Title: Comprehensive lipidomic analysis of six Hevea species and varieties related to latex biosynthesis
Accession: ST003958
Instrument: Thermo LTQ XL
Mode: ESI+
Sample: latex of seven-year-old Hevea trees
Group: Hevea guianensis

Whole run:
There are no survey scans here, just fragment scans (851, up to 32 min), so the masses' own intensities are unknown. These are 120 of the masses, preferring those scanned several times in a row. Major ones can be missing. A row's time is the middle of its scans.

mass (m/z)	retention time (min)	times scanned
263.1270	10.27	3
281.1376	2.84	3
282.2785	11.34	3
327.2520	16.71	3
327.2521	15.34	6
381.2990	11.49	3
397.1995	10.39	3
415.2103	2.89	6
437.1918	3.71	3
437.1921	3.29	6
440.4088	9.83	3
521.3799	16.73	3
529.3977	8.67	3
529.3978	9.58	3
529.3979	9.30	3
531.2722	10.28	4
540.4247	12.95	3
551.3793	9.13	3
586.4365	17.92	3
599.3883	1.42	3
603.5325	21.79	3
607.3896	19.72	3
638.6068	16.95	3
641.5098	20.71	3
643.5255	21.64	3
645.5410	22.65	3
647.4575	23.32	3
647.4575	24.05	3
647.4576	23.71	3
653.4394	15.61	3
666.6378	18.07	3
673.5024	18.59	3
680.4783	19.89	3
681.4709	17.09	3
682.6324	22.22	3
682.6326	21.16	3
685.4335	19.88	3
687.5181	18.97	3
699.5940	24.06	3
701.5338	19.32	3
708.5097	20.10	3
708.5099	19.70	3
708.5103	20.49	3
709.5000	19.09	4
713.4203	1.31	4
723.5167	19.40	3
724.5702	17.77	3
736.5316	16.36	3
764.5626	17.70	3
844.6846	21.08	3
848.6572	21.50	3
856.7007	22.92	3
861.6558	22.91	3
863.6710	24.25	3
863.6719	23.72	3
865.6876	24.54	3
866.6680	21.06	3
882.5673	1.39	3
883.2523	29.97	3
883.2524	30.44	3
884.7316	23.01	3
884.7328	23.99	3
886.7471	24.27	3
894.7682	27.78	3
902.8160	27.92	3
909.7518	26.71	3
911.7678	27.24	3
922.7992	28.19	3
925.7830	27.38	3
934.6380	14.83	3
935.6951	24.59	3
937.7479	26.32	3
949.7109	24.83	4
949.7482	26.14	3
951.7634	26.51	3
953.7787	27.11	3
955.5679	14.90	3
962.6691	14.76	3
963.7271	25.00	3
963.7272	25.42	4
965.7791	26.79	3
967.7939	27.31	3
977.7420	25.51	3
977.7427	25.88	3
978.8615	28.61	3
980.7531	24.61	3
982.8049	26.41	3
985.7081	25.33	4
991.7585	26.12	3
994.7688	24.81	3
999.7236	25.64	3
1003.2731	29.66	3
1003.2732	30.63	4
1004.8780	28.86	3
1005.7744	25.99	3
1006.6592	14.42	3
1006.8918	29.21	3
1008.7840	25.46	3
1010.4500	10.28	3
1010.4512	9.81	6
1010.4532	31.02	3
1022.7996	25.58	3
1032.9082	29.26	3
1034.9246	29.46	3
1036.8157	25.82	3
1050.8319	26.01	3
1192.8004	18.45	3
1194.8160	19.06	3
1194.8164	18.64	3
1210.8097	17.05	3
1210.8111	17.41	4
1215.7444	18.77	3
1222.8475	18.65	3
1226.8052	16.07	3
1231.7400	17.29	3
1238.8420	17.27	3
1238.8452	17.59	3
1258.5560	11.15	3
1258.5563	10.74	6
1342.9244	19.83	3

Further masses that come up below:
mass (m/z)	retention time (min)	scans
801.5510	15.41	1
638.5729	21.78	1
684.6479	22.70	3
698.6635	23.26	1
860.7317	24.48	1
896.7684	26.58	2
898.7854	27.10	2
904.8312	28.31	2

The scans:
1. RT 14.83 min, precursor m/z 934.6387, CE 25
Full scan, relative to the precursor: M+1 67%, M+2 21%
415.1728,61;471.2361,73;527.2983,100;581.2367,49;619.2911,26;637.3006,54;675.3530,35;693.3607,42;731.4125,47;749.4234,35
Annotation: [M+NH4]+ of C56H84O10; best candidate, uncertain: CC(C)(C)c1cc(CCC(=O)OCC(CO)(COC(=O)CCc2cc(C(C)(C)C)c(O)c(C(C)(C)C)c2)COC(=O)CCc2cc(C(C)(C)C)c(O)c(C(C)(C)C)c2)cc(C(C)(C)C)c1O. (p = 0.67).
Peak formulas, by exact mass:
- 415.1728 C23H27O7+
- 471.2361 C27H35O7+
- 527.2983 C31H43O7+
- 581.2367 C32H37O10+
- 693.3607 C40H53O10+
- 749.4234 C44H61O10+ (loss of C12H27N)
Possible structures for C56H84O10 [M+NH4]+ (probability):
- CC(C)(C)c1cc(CCC(=O)OCC(CO)(COC(=O)CCc2cc(C(C)(C)C)c(O)c(C(C)(C)C)c2)COC(=O)CCc2cc(C(C)(C)C)c(O)c(C(C)(C)C)c2)cc(C(C)(C)C)c1O 0.67
- not listed 0.33

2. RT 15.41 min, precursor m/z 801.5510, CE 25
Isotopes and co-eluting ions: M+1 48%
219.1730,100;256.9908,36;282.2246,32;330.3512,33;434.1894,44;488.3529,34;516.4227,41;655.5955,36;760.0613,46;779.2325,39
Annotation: [M+NH4]+ of C48H69N3O6; best candidate, uncertain: Irganox 3114, CC(C)(C)c1cc(Cn2c(=O)n(Cc3cc(C(C)(C)C)c(O)c(C(C)(C)C)c3)c(=O)n(Cc3cc(C(C)(C)C)c(O)c(C(C)(C)C)c3)c2=O)cc(C(C)(C)C)c1O. Some main peaks are unassigned, so the spectrum may be mixed.

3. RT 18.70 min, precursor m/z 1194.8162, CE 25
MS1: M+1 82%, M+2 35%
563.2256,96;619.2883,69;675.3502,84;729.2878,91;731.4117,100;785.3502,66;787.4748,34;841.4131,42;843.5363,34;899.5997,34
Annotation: Antioxidant 1010, CC(C)(C)c1cc(CCC(=O)OCC(COC(=O)CCc2cc(C(C)(C)C)c(O)c(C(C)(C)C)c2)(COC(=O)CCc2cc(C(C)(C)C)c(O)c(C(C)(C)C)c2)COC(=O)CCc2cc(C(C)(C)C)c(O)c(C(C)(C)C)c2)cc(C(C)(C)C)c1O; C73H108O12, [M+NH4]+. No standard was run. (p = 0.94).
Peak formulas, by exact mass:
- 675.3502 C40H51O9+
- 729.2878 C41H45O12+
- 731.4117 C44H59O9+
- 785.3502 C45H53O12+
- 787.4748 C48H67O9+
- 841.4131 C49H61O12+
- 843.5363 C52H75O9+
- 899.5997 C56H83O9+

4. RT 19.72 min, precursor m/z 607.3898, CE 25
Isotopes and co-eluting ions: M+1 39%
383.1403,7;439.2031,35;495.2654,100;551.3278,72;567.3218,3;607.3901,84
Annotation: Ion C38H56O4P+, likely [M+H]+ of C38H55O4P; structure open.

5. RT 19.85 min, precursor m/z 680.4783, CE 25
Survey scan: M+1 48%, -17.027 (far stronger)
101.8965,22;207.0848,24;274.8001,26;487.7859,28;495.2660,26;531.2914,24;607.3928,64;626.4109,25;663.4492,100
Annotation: Likely Tris(2,4-di-tert-butylphenyl)phosphate, CC(C)(C)c1ccc(OP(=O)(Oc2ccc(C(C)(C)C)cc2C(C)(C)C)Oc2ccc(C(C)(C)C)cc2C(C)(C)C)c(C(C)(C)C)c1 (C42H63O4P, [M+NH4]+).

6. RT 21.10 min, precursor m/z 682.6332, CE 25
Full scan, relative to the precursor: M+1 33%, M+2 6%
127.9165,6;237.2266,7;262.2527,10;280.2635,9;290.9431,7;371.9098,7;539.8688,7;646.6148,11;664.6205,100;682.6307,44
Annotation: Ion C42H84NO5+, likely [M+H]+ of C42H83NO5; structure open. (p = 0.93). Likely class: Sphingolipids. A better scan would help confirm this.
Peak formulas, by exact mass:
- 664.6205 C42H82NO4+ (loss of H2O)
- 682.6307 C42H84NO5+ (precursor)

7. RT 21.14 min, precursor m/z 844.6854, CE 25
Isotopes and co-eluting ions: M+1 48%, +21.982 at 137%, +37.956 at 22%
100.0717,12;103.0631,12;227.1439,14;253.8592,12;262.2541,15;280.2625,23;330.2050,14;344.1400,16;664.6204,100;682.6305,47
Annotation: Ion C48H94NO10+, likely [M+H]+ of C48H93NO10; structure open. (p = 0.94).
Peak formulas, by exact mass:
- 280.2625 C18H34NO+
- 330.2050 C20H28NO3+
- 664.6204 C42H82NO4+ (loss of C6H12O6)
- 682.6305 C42H84NO5+ (loss of C6H10O5)

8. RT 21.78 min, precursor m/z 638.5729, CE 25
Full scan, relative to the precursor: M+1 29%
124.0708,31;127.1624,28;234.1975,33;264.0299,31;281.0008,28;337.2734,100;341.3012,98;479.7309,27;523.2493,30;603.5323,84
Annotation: Level 3: DG 18:0_18:2 | C39H72O5 | [M+NH4]+. Chain lengths come from the fragments; sn-positions and double-bond positions are open.
Peak formulas, by exact mass:
- 234.1975 C16H26O+•
- 603.5323 C39H71O4+ (loss of H2O + NH3)

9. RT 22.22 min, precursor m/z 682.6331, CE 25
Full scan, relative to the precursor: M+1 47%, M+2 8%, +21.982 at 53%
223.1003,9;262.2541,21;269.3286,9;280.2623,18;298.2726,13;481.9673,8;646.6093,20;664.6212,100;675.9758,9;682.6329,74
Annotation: Ion C42H84NO5+, likely [M+H]+ of C42H83NO5; structure open. (p = 0.94).
Peak formulas, by exact mass:
- 280.2623 C18H34NO+
- 298.2726 C18H36NO2+
- 646.6093 C42H80NO3+ (loss of 2 H2O)
- 664.6212 C42H82NO4+ (loss of H2O)
- 682.6329 C42H84NO5+ (precursor)

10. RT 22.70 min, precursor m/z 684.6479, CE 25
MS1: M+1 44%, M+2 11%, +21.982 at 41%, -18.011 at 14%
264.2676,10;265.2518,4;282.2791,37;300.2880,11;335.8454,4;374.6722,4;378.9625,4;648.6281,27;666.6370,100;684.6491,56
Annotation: Tentatively the lipid Cer 42:0;O4 (C42H85NO5, [M+H]+). (p = 0.55).
Peak formulas, by exact mass:
- 264.2676 C18H34N+
- 265.2518 C18H33O+
- 300.2880 C18H38NO2+
- 666.6370 C42H84NO4+ (loss of H2O)
- 684.6491 C42H86NO5+ (precursor)

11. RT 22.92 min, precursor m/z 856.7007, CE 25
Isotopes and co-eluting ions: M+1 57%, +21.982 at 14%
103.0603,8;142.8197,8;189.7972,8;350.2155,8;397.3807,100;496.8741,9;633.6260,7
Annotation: Tentatively CCCCCC=CCC=CCCCCCCCC(=O)OCC1OC(OC2CCC3(C)C(=CCC4C3CCC3(C)C(C(C)CCC(CC)C(C)C)CCC43)C2)C(O)C(O)C1O or a related isomer (C53H90O7, [M+NH4]+). (p = 0.63).
Peak formulas, by exact mass:
- 350.2155 C16H32NO7+
- 397.3807 C29H49+
Possible structures for C53H90O7 [M+NH4]+ (probability):
- CCCCCC=CCC=CCCCCCCCC(=O)OCC1OC(OC2CCC3(C)C(=CCC4C3CCC3(C)C(C(C)CCC(CC)C(C)C)CCC43)C2)C(O)C(O)C1O 0.20
- CCCCCCCCCC=CCCCCCCCC(=O)OCC1OC(OC2CCC3(C)C(=CCC4C3CCC3(C)C(C(C)C=CC(C)C(C)C)CCC43)C2)C(O)C(O)C1O 0.10
- CCCCCCC=CCC=CCCCCCCC(=O)OCC1OC(OC2CCC3(C)C(=CCC4C3CCC3(C)C(C(C)CCC(CC)C(C)C)CCC43)C2)C(O)C(O)C1O 0.08
- CCCCCCC=CCC=CCCCCCCCC(=O)OCC1OC(OC2CCC3(C)C(=CCC4C3CCC3(C)C(C(C)CCC(C)C(C)C)CCC43)C2)C(O)C(O)C1O 0.08
- Isofucosterol 3-O-[6-O-(9-Octadecenoyl)-b-glucopyranoside], CC=C(CCC(C)C1CCC2C3CC=C4CC(OC5OC(COC(=O)CCCCCCCC=CCCCCCCCC)C(O)C(O)C5O)CCC4(C)C3CCC12C)C(C)C 0.03
- not listed 0.51

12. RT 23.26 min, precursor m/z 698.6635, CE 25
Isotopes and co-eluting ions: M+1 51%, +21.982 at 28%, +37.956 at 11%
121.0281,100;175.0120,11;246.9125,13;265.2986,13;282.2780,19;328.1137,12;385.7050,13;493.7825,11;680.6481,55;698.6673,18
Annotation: Tentatively the lipid Cer 43:0;O4 (C43H87NO5, [M+H]+).

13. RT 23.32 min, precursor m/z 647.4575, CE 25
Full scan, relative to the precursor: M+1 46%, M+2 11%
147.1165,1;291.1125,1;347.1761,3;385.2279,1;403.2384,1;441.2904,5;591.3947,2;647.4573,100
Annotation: Ion C42H64O3P+, likely [M+H]+ of C42H63O3P; structure open. (p = 0.96). Likely class: Benzene and substituted derivatives.
Peak formulas, by exact mass:
- 147.1165 C11H15+
- 291.1125 C16H20O3P+
- 347.1761 C20H28O3P+
- 403.2384 C24H36O3P+
- 591.3947 C38H56O3P+ (loss of C4H8)
- 647.4573 C42H64O3P+ (precursor)
Possible structures for C42H63O3P [M+H]+ (probability):
- Irgafos 168, CC(C)(C)c1ccc(OP(Oc2ccc(C(C)(C)C)cc2C(C)(C)C)Oc2ccc(C(C)(C)C)cc2C(C)(C)C)c(C(C)(C)C)c1 0.42
- tris(3,5-ditert-butylphenyl) phosphite, CC(C)(C)c1cc(OP(Oc2cc(C(C)(C)C)cc(C(C)(C)C)c2)Oc2cc(C(C)(C)C)cc(C(C)(C)C)c2)cc(C(C)(C)C)c1 0.03
- not listed 0.55

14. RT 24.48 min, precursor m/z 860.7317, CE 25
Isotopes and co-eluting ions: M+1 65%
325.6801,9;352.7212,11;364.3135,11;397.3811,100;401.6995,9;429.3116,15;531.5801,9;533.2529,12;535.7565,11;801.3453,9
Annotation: [M+NH4]+ of C53H94O7; probably CCCCCCCCCCCCCCCCCC(=O)OCC1OC(OC2CCC3(C)C(=CCC4C3CCC3(C)C(C(C)CCC(CC)C(C)C)CCC43)C2)C(O)C(O)C1O or a near isomer. (p = 0.78). Likely class: Steroids and steroid derivatives.
Peak formulas, by exact mass:
- 397.3811 C29H49+
Possible structures for C53H94O7 [M+NH4]+ (probability):
- CCCCCCCCCCCCCCCCCC(=O)OCC1OC(OC2CCC3(C)C(=CCC4C3CCC3(C)C(C(C)CCC(CC)C(C)C)CCC43)C2)C(O)C(O)C1O 0.38
- not listed 0.62

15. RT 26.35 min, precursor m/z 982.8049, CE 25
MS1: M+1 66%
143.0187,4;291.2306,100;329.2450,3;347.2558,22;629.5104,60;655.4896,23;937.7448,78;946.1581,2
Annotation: Ion C61H108NO8+, likely [M+NH4]+ of C61H104O8; structure open. (p = 0.85). Likely class: Glycerolipids.
Peak formulas, by exact mass:
- 291.2306 C19H31O2+
- 347.2558 C22H35O3+
- 629.5104 C40H69O5+
- 655.4896 C41H67O6+
- 937.7448 C59H101O8+ (loss of C2H7N)

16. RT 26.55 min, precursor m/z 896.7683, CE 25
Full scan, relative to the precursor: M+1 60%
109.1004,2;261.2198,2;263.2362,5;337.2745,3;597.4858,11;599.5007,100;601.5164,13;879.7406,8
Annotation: Lipid: TG 54:6 (C57H98O6, [M+NH4]+). Sum composition; the individual chains are not resolved.
Peak formulas, by exact mass:
- 263.2362 C18H31O+
- 597.4858 C39H65O4+
- 599.5007 C39H67O4+
- 601.5164 C39H69O4+
- 879.7406 C57H99O6+ (loss of NH3)

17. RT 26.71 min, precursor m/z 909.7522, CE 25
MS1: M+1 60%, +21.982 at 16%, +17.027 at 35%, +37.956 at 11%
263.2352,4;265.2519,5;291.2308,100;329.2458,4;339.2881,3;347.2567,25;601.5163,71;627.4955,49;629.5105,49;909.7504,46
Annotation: Ion C58H101O7+, likely [M+H]+ of C58H100O7; structure open. (p = 0.94). Likely class: Glycerolipids.
Peak formulas, by exact mass:
- 263.2352 C18H31O+
- 265.2519 C18H33O+
- 291.2308 C19H31O2+
- 347.2567 C22H35O3+
- 601.5163 C39H69O4+
- 627.4955 C40H67O5+
- 629.5105 C40H69O5+
- 909.7504 C58H101O7+ (precursor)
Possible structures for C58H100O7 [M+H]+ (probability):
- CCCCCC=CCC=CCCCCCCCC(=O)OC(COC(=O)CCCCCCCC=CCCCCCCCC)COC(=O)CCCCCCCCc1oc(CCCCC)cc1C (in silico) 0.17
- not listed 0.83

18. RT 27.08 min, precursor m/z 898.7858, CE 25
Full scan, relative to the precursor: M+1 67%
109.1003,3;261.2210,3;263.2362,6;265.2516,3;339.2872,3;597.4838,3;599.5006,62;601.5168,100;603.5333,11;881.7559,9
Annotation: [M+NH4]+ of TG 54:5, C57H100O6 (rule-based lipid annotation).
Peak formulas, by exact mass:
- 263.2362 C18H31O+
- 599.5006 C39H67O4+
- 601.5168 C39H69O4+
- 603.5333 C39H71O4+
- 881.7559 C57H101O6+ (loss of NH3)

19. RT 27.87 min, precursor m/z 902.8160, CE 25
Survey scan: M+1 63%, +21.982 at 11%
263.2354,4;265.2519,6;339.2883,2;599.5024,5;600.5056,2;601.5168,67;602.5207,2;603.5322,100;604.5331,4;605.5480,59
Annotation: Lipid: TG 54:3 (C57H104O6, [M+NH4]+).
Peak formulas, by exact mass:
- 265.2519 C18H33O+
- 601.5168 C39H69O4+
- 603.5322 C39H71O4+
- 605.5480 C39H73O4+

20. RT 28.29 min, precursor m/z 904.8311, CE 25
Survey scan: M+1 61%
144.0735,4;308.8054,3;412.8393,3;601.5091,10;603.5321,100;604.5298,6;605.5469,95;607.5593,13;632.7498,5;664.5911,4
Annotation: [M+NH4]+ of TG 54:2, C57H106O6 (rule-based lipid annotation).
Peak formulas, by exact mass:
- 603.5321 C39H71O4+
- 605.5469 C39H73O4+

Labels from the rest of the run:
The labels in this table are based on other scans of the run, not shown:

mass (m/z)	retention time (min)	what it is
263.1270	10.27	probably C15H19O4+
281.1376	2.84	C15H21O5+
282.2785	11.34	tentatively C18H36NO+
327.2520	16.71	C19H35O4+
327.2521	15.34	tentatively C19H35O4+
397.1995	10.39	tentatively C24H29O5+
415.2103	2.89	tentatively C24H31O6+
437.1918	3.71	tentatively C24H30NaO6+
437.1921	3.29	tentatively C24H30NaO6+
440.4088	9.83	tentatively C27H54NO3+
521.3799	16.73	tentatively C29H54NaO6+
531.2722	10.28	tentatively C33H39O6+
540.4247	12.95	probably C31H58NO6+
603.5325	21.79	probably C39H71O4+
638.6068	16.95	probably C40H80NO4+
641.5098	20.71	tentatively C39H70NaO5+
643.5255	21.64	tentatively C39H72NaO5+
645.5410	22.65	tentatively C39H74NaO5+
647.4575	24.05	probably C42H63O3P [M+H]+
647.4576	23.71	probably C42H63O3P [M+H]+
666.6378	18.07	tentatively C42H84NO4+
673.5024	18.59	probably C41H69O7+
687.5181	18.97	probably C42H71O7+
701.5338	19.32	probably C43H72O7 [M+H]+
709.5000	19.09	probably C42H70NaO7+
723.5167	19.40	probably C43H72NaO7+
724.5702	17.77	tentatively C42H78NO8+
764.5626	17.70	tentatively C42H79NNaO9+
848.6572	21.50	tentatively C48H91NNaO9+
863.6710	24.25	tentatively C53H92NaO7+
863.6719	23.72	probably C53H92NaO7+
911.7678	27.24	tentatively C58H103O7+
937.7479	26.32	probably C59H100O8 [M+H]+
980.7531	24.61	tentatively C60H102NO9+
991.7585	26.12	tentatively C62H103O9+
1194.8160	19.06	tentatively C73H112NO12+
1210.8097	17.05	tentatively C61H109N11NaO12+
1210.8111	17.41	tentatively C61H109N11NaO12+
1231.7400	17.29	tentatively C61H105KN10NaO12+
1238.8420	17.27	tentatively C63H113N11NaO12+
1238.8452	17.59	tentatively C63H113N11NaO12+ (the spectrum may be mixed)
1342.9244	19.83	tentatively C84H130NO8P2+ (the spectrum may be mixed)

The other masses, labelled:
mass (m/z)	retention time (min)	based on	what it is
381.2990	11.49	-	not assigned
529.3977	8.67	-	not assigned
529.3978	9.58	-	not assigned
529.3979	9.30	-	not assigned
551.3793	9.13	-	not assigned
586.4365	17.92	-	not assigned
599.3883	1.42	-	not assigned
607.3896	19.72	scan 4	probably C38H55O4P [M+H]+
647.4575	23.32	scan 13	probably C42H63O3P [M+H]+
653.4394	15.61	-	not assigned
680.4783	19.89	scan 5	likely Tris(2,4-di-tert-butylphenyl)phosphate, C42H63O4P [M+NH4]+, usually a lab contaminant
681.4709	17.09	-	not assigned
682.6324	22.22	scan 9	probably C42H83NO5 [M+H]+
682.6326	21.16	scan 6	probably C42H83NO5 [M+H]+
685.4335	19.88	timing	probably [M+Na]+ of the molecule that gives 680.4783 (likely Tris(2,4-di-tert-butylphenyl)phosphate), usually a lab contaminant
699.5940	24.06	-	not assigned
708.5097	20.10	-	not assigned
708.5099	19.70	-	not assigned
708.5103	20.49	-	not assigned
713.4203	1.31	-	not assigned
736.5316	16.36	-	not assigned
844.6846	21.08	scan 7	probably C48H93NO10 [M+H]+
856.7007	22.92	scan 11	tentatively CCCCCC=CCC=CCCCCCCCC(=O)OCC1OC(OC2CCC3(C)C(=CCC4C3CCC3(C)C(C(C)CCC(CC)C(C)C)CCC43)C2)C(O)C(O)C1O or an isomer, C53H90O7 [M+NH4]+
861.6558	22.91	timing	probably [M+Na]+ of the molecule that gives 856.7007 (C53H90O7)
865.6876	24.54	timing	probably [M+Na]+ of the molecule that gives 860.7317 (C53H94O7)
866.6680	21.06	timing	probably [M+Na]+ of the molecule that gives 844.6846 (C48H93NO10)
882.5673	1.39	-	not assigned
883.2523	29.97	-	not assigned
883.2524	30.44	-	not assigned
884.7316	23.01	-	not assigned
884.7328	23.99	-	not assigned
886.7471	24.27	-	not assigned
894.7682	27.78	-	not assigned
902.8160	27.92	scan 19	TG 54:3, C57H104O6 [M+NH4]+
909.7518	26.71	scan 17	probably C58H100O7 [M+H]+
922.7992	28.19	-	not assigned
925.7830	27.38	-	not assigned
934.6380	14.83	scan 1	tentatively CC(C)(C)c1cc(CCC(=O)OCC(CO)(COC(=O)CCc2cc(C(C)(C)C)c(O)c(C(C)(C)C)c2)COC(=O)CCc2cc(C(C)(C)C)c(O)c(C(C)(C)C)c2)cc(C(C)(C)C)c1O, C56H84O10 [M+NH4]+, usually a lab contaminant
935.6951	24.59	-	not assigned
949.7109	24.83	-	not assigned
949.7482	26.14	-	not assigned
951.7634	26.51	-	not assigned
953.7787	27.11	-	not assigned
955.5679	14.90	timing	probably [M+K]+ of the molecule that gives 934.6380 (C56H84O10), usually a lab contaminant
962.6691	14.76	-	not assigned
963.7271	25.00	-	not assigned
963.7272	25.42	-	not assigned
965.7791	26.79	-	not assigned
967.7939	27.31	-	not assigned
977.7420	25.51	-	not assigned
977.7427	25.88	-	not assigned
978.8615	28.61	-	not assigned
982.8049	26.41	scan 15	probably C61H104O8 [M+NH4]+
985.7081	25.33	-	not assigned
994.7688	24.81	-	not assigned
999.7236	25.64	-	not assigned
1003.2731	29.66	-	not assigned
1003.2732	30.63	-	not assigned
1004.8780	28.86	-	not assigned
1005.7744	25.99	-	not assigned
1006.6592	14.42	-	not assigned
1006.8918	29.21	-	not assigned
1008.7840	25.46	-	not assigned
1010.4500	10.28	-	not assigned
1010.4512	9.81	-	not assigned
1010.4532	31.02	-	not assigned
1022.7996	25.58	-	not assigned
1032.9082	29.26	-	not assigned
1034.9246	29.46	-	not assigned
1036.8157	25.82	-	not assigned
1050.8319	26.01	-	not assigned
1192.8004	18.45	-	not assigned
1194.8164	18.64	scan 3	Antioxidant 1010, C73H108O12 [M+NH4]+, usually a lab contaminant
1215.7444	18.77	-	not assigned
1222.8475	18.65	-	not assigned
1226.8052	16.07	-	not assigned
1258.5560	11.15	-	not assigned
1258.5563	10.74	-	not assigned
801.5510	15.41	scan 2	tentatively Irganox 3114, C48H69N3O6 [M+NH4]+ (the spectrum may be mixed), usually a lab contaminant
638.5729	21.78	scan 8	DG 18:0_18:2, C39H72O5 [M+NH4]+
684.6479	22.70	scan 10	tentatively Cer 42:0;O4, C42H85NO5 [M+H]+
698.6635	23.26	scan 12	tentatively Cer 43:0;O4, C43H87NO5 [M+H]+
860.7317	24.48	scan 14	likely CCCCCCCCCCCCCCCCCC(=O)OCC1OC(OC2CCC3(C)C(=CCC4C3CCC3(C)C(C(C)CCC(CC)C(C)C)CCC43)C2)C(O)C(O)C1O or an isomer, C53H94O7 [M+NH4]+
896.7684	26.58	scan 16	TG 54:6, C57H98O6 [M+NH4]+
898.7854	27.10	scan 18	TG 54:5, C57H100O6 [M+NH4]+
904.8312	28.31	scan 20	TG 54:2, C57H106O6 [M+NH4]+

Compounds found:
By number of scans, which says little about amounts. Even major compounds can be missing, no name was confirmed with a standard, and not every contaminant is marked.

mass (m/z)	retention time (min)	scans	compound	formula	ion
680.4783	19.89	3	likely Tris(2,4-di-tert-butylphenyl)phosphate, usually a lab contaminant	C42H63O4P	[M+NH4]+
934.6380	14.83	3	tentatively CC(C)(C)c1cc(CCC(=O)OCC(CO)(COC(=O)CCc2cc(C(C)(C)C)c(O)c(C(C)(C)C)c2)COC(=O)CCc2cc(C(C)(C)C)c(O)c(C(C)(C)C)c2)cc(C(C)(C)C)c1O, usually a lab contaminant	C56H84O10	[M+NH4]+
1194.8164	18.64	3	Antioxidant 1010, usually a lab contaminant	C73H108O12	[M+NH4]+
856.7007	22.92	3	tentatively CCCCCC=CCC=CCCCCCCCC(=O)OCC1OC(OC2CCC3(C)C(=CCC4C3CCC3(C)C(C(C)CCC(CC)C(C)C)CCC43)C2)C(O)C(O)C1O or an isomer	C53H90O7	[M+NH4]+
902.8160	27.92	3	TG 54:3	C57H104O6	[M+NH4]+
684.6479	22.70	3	tentatively Cer 42:0;O4	C42H85NO5	[M+H]+
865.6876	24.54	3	likely CCCCCCCCCCCCCCCCCC(=O)OCC1OC(OC2CCC3(C)C(=CCC4C3CCC3(C)C(C(C)CCC(CC)C(C)C)CCC43)C2)C(O)C(O)C1O or an isomer	C53H94O7	probably [M+Na]+
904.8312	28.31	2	TG 54:2	C57H106O6	[M+NH4]+
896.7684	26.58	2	TG 54:6	C57H98O6	[M+NH4]+
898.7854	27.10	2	TG 54:5	C57H100O6	[M+NH4]+
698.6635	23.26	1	tentatively Cer 43:0;O4	C43H87NO5	[M+H]+
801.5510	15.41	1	tentatively Irganox 3114 (the spectrum may be mixed), usually a lab contaminant	C48H69N3O6	[M+NH4]+
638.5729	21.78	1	DG 18:0_18:2	C39H72O5	[M+NH4]+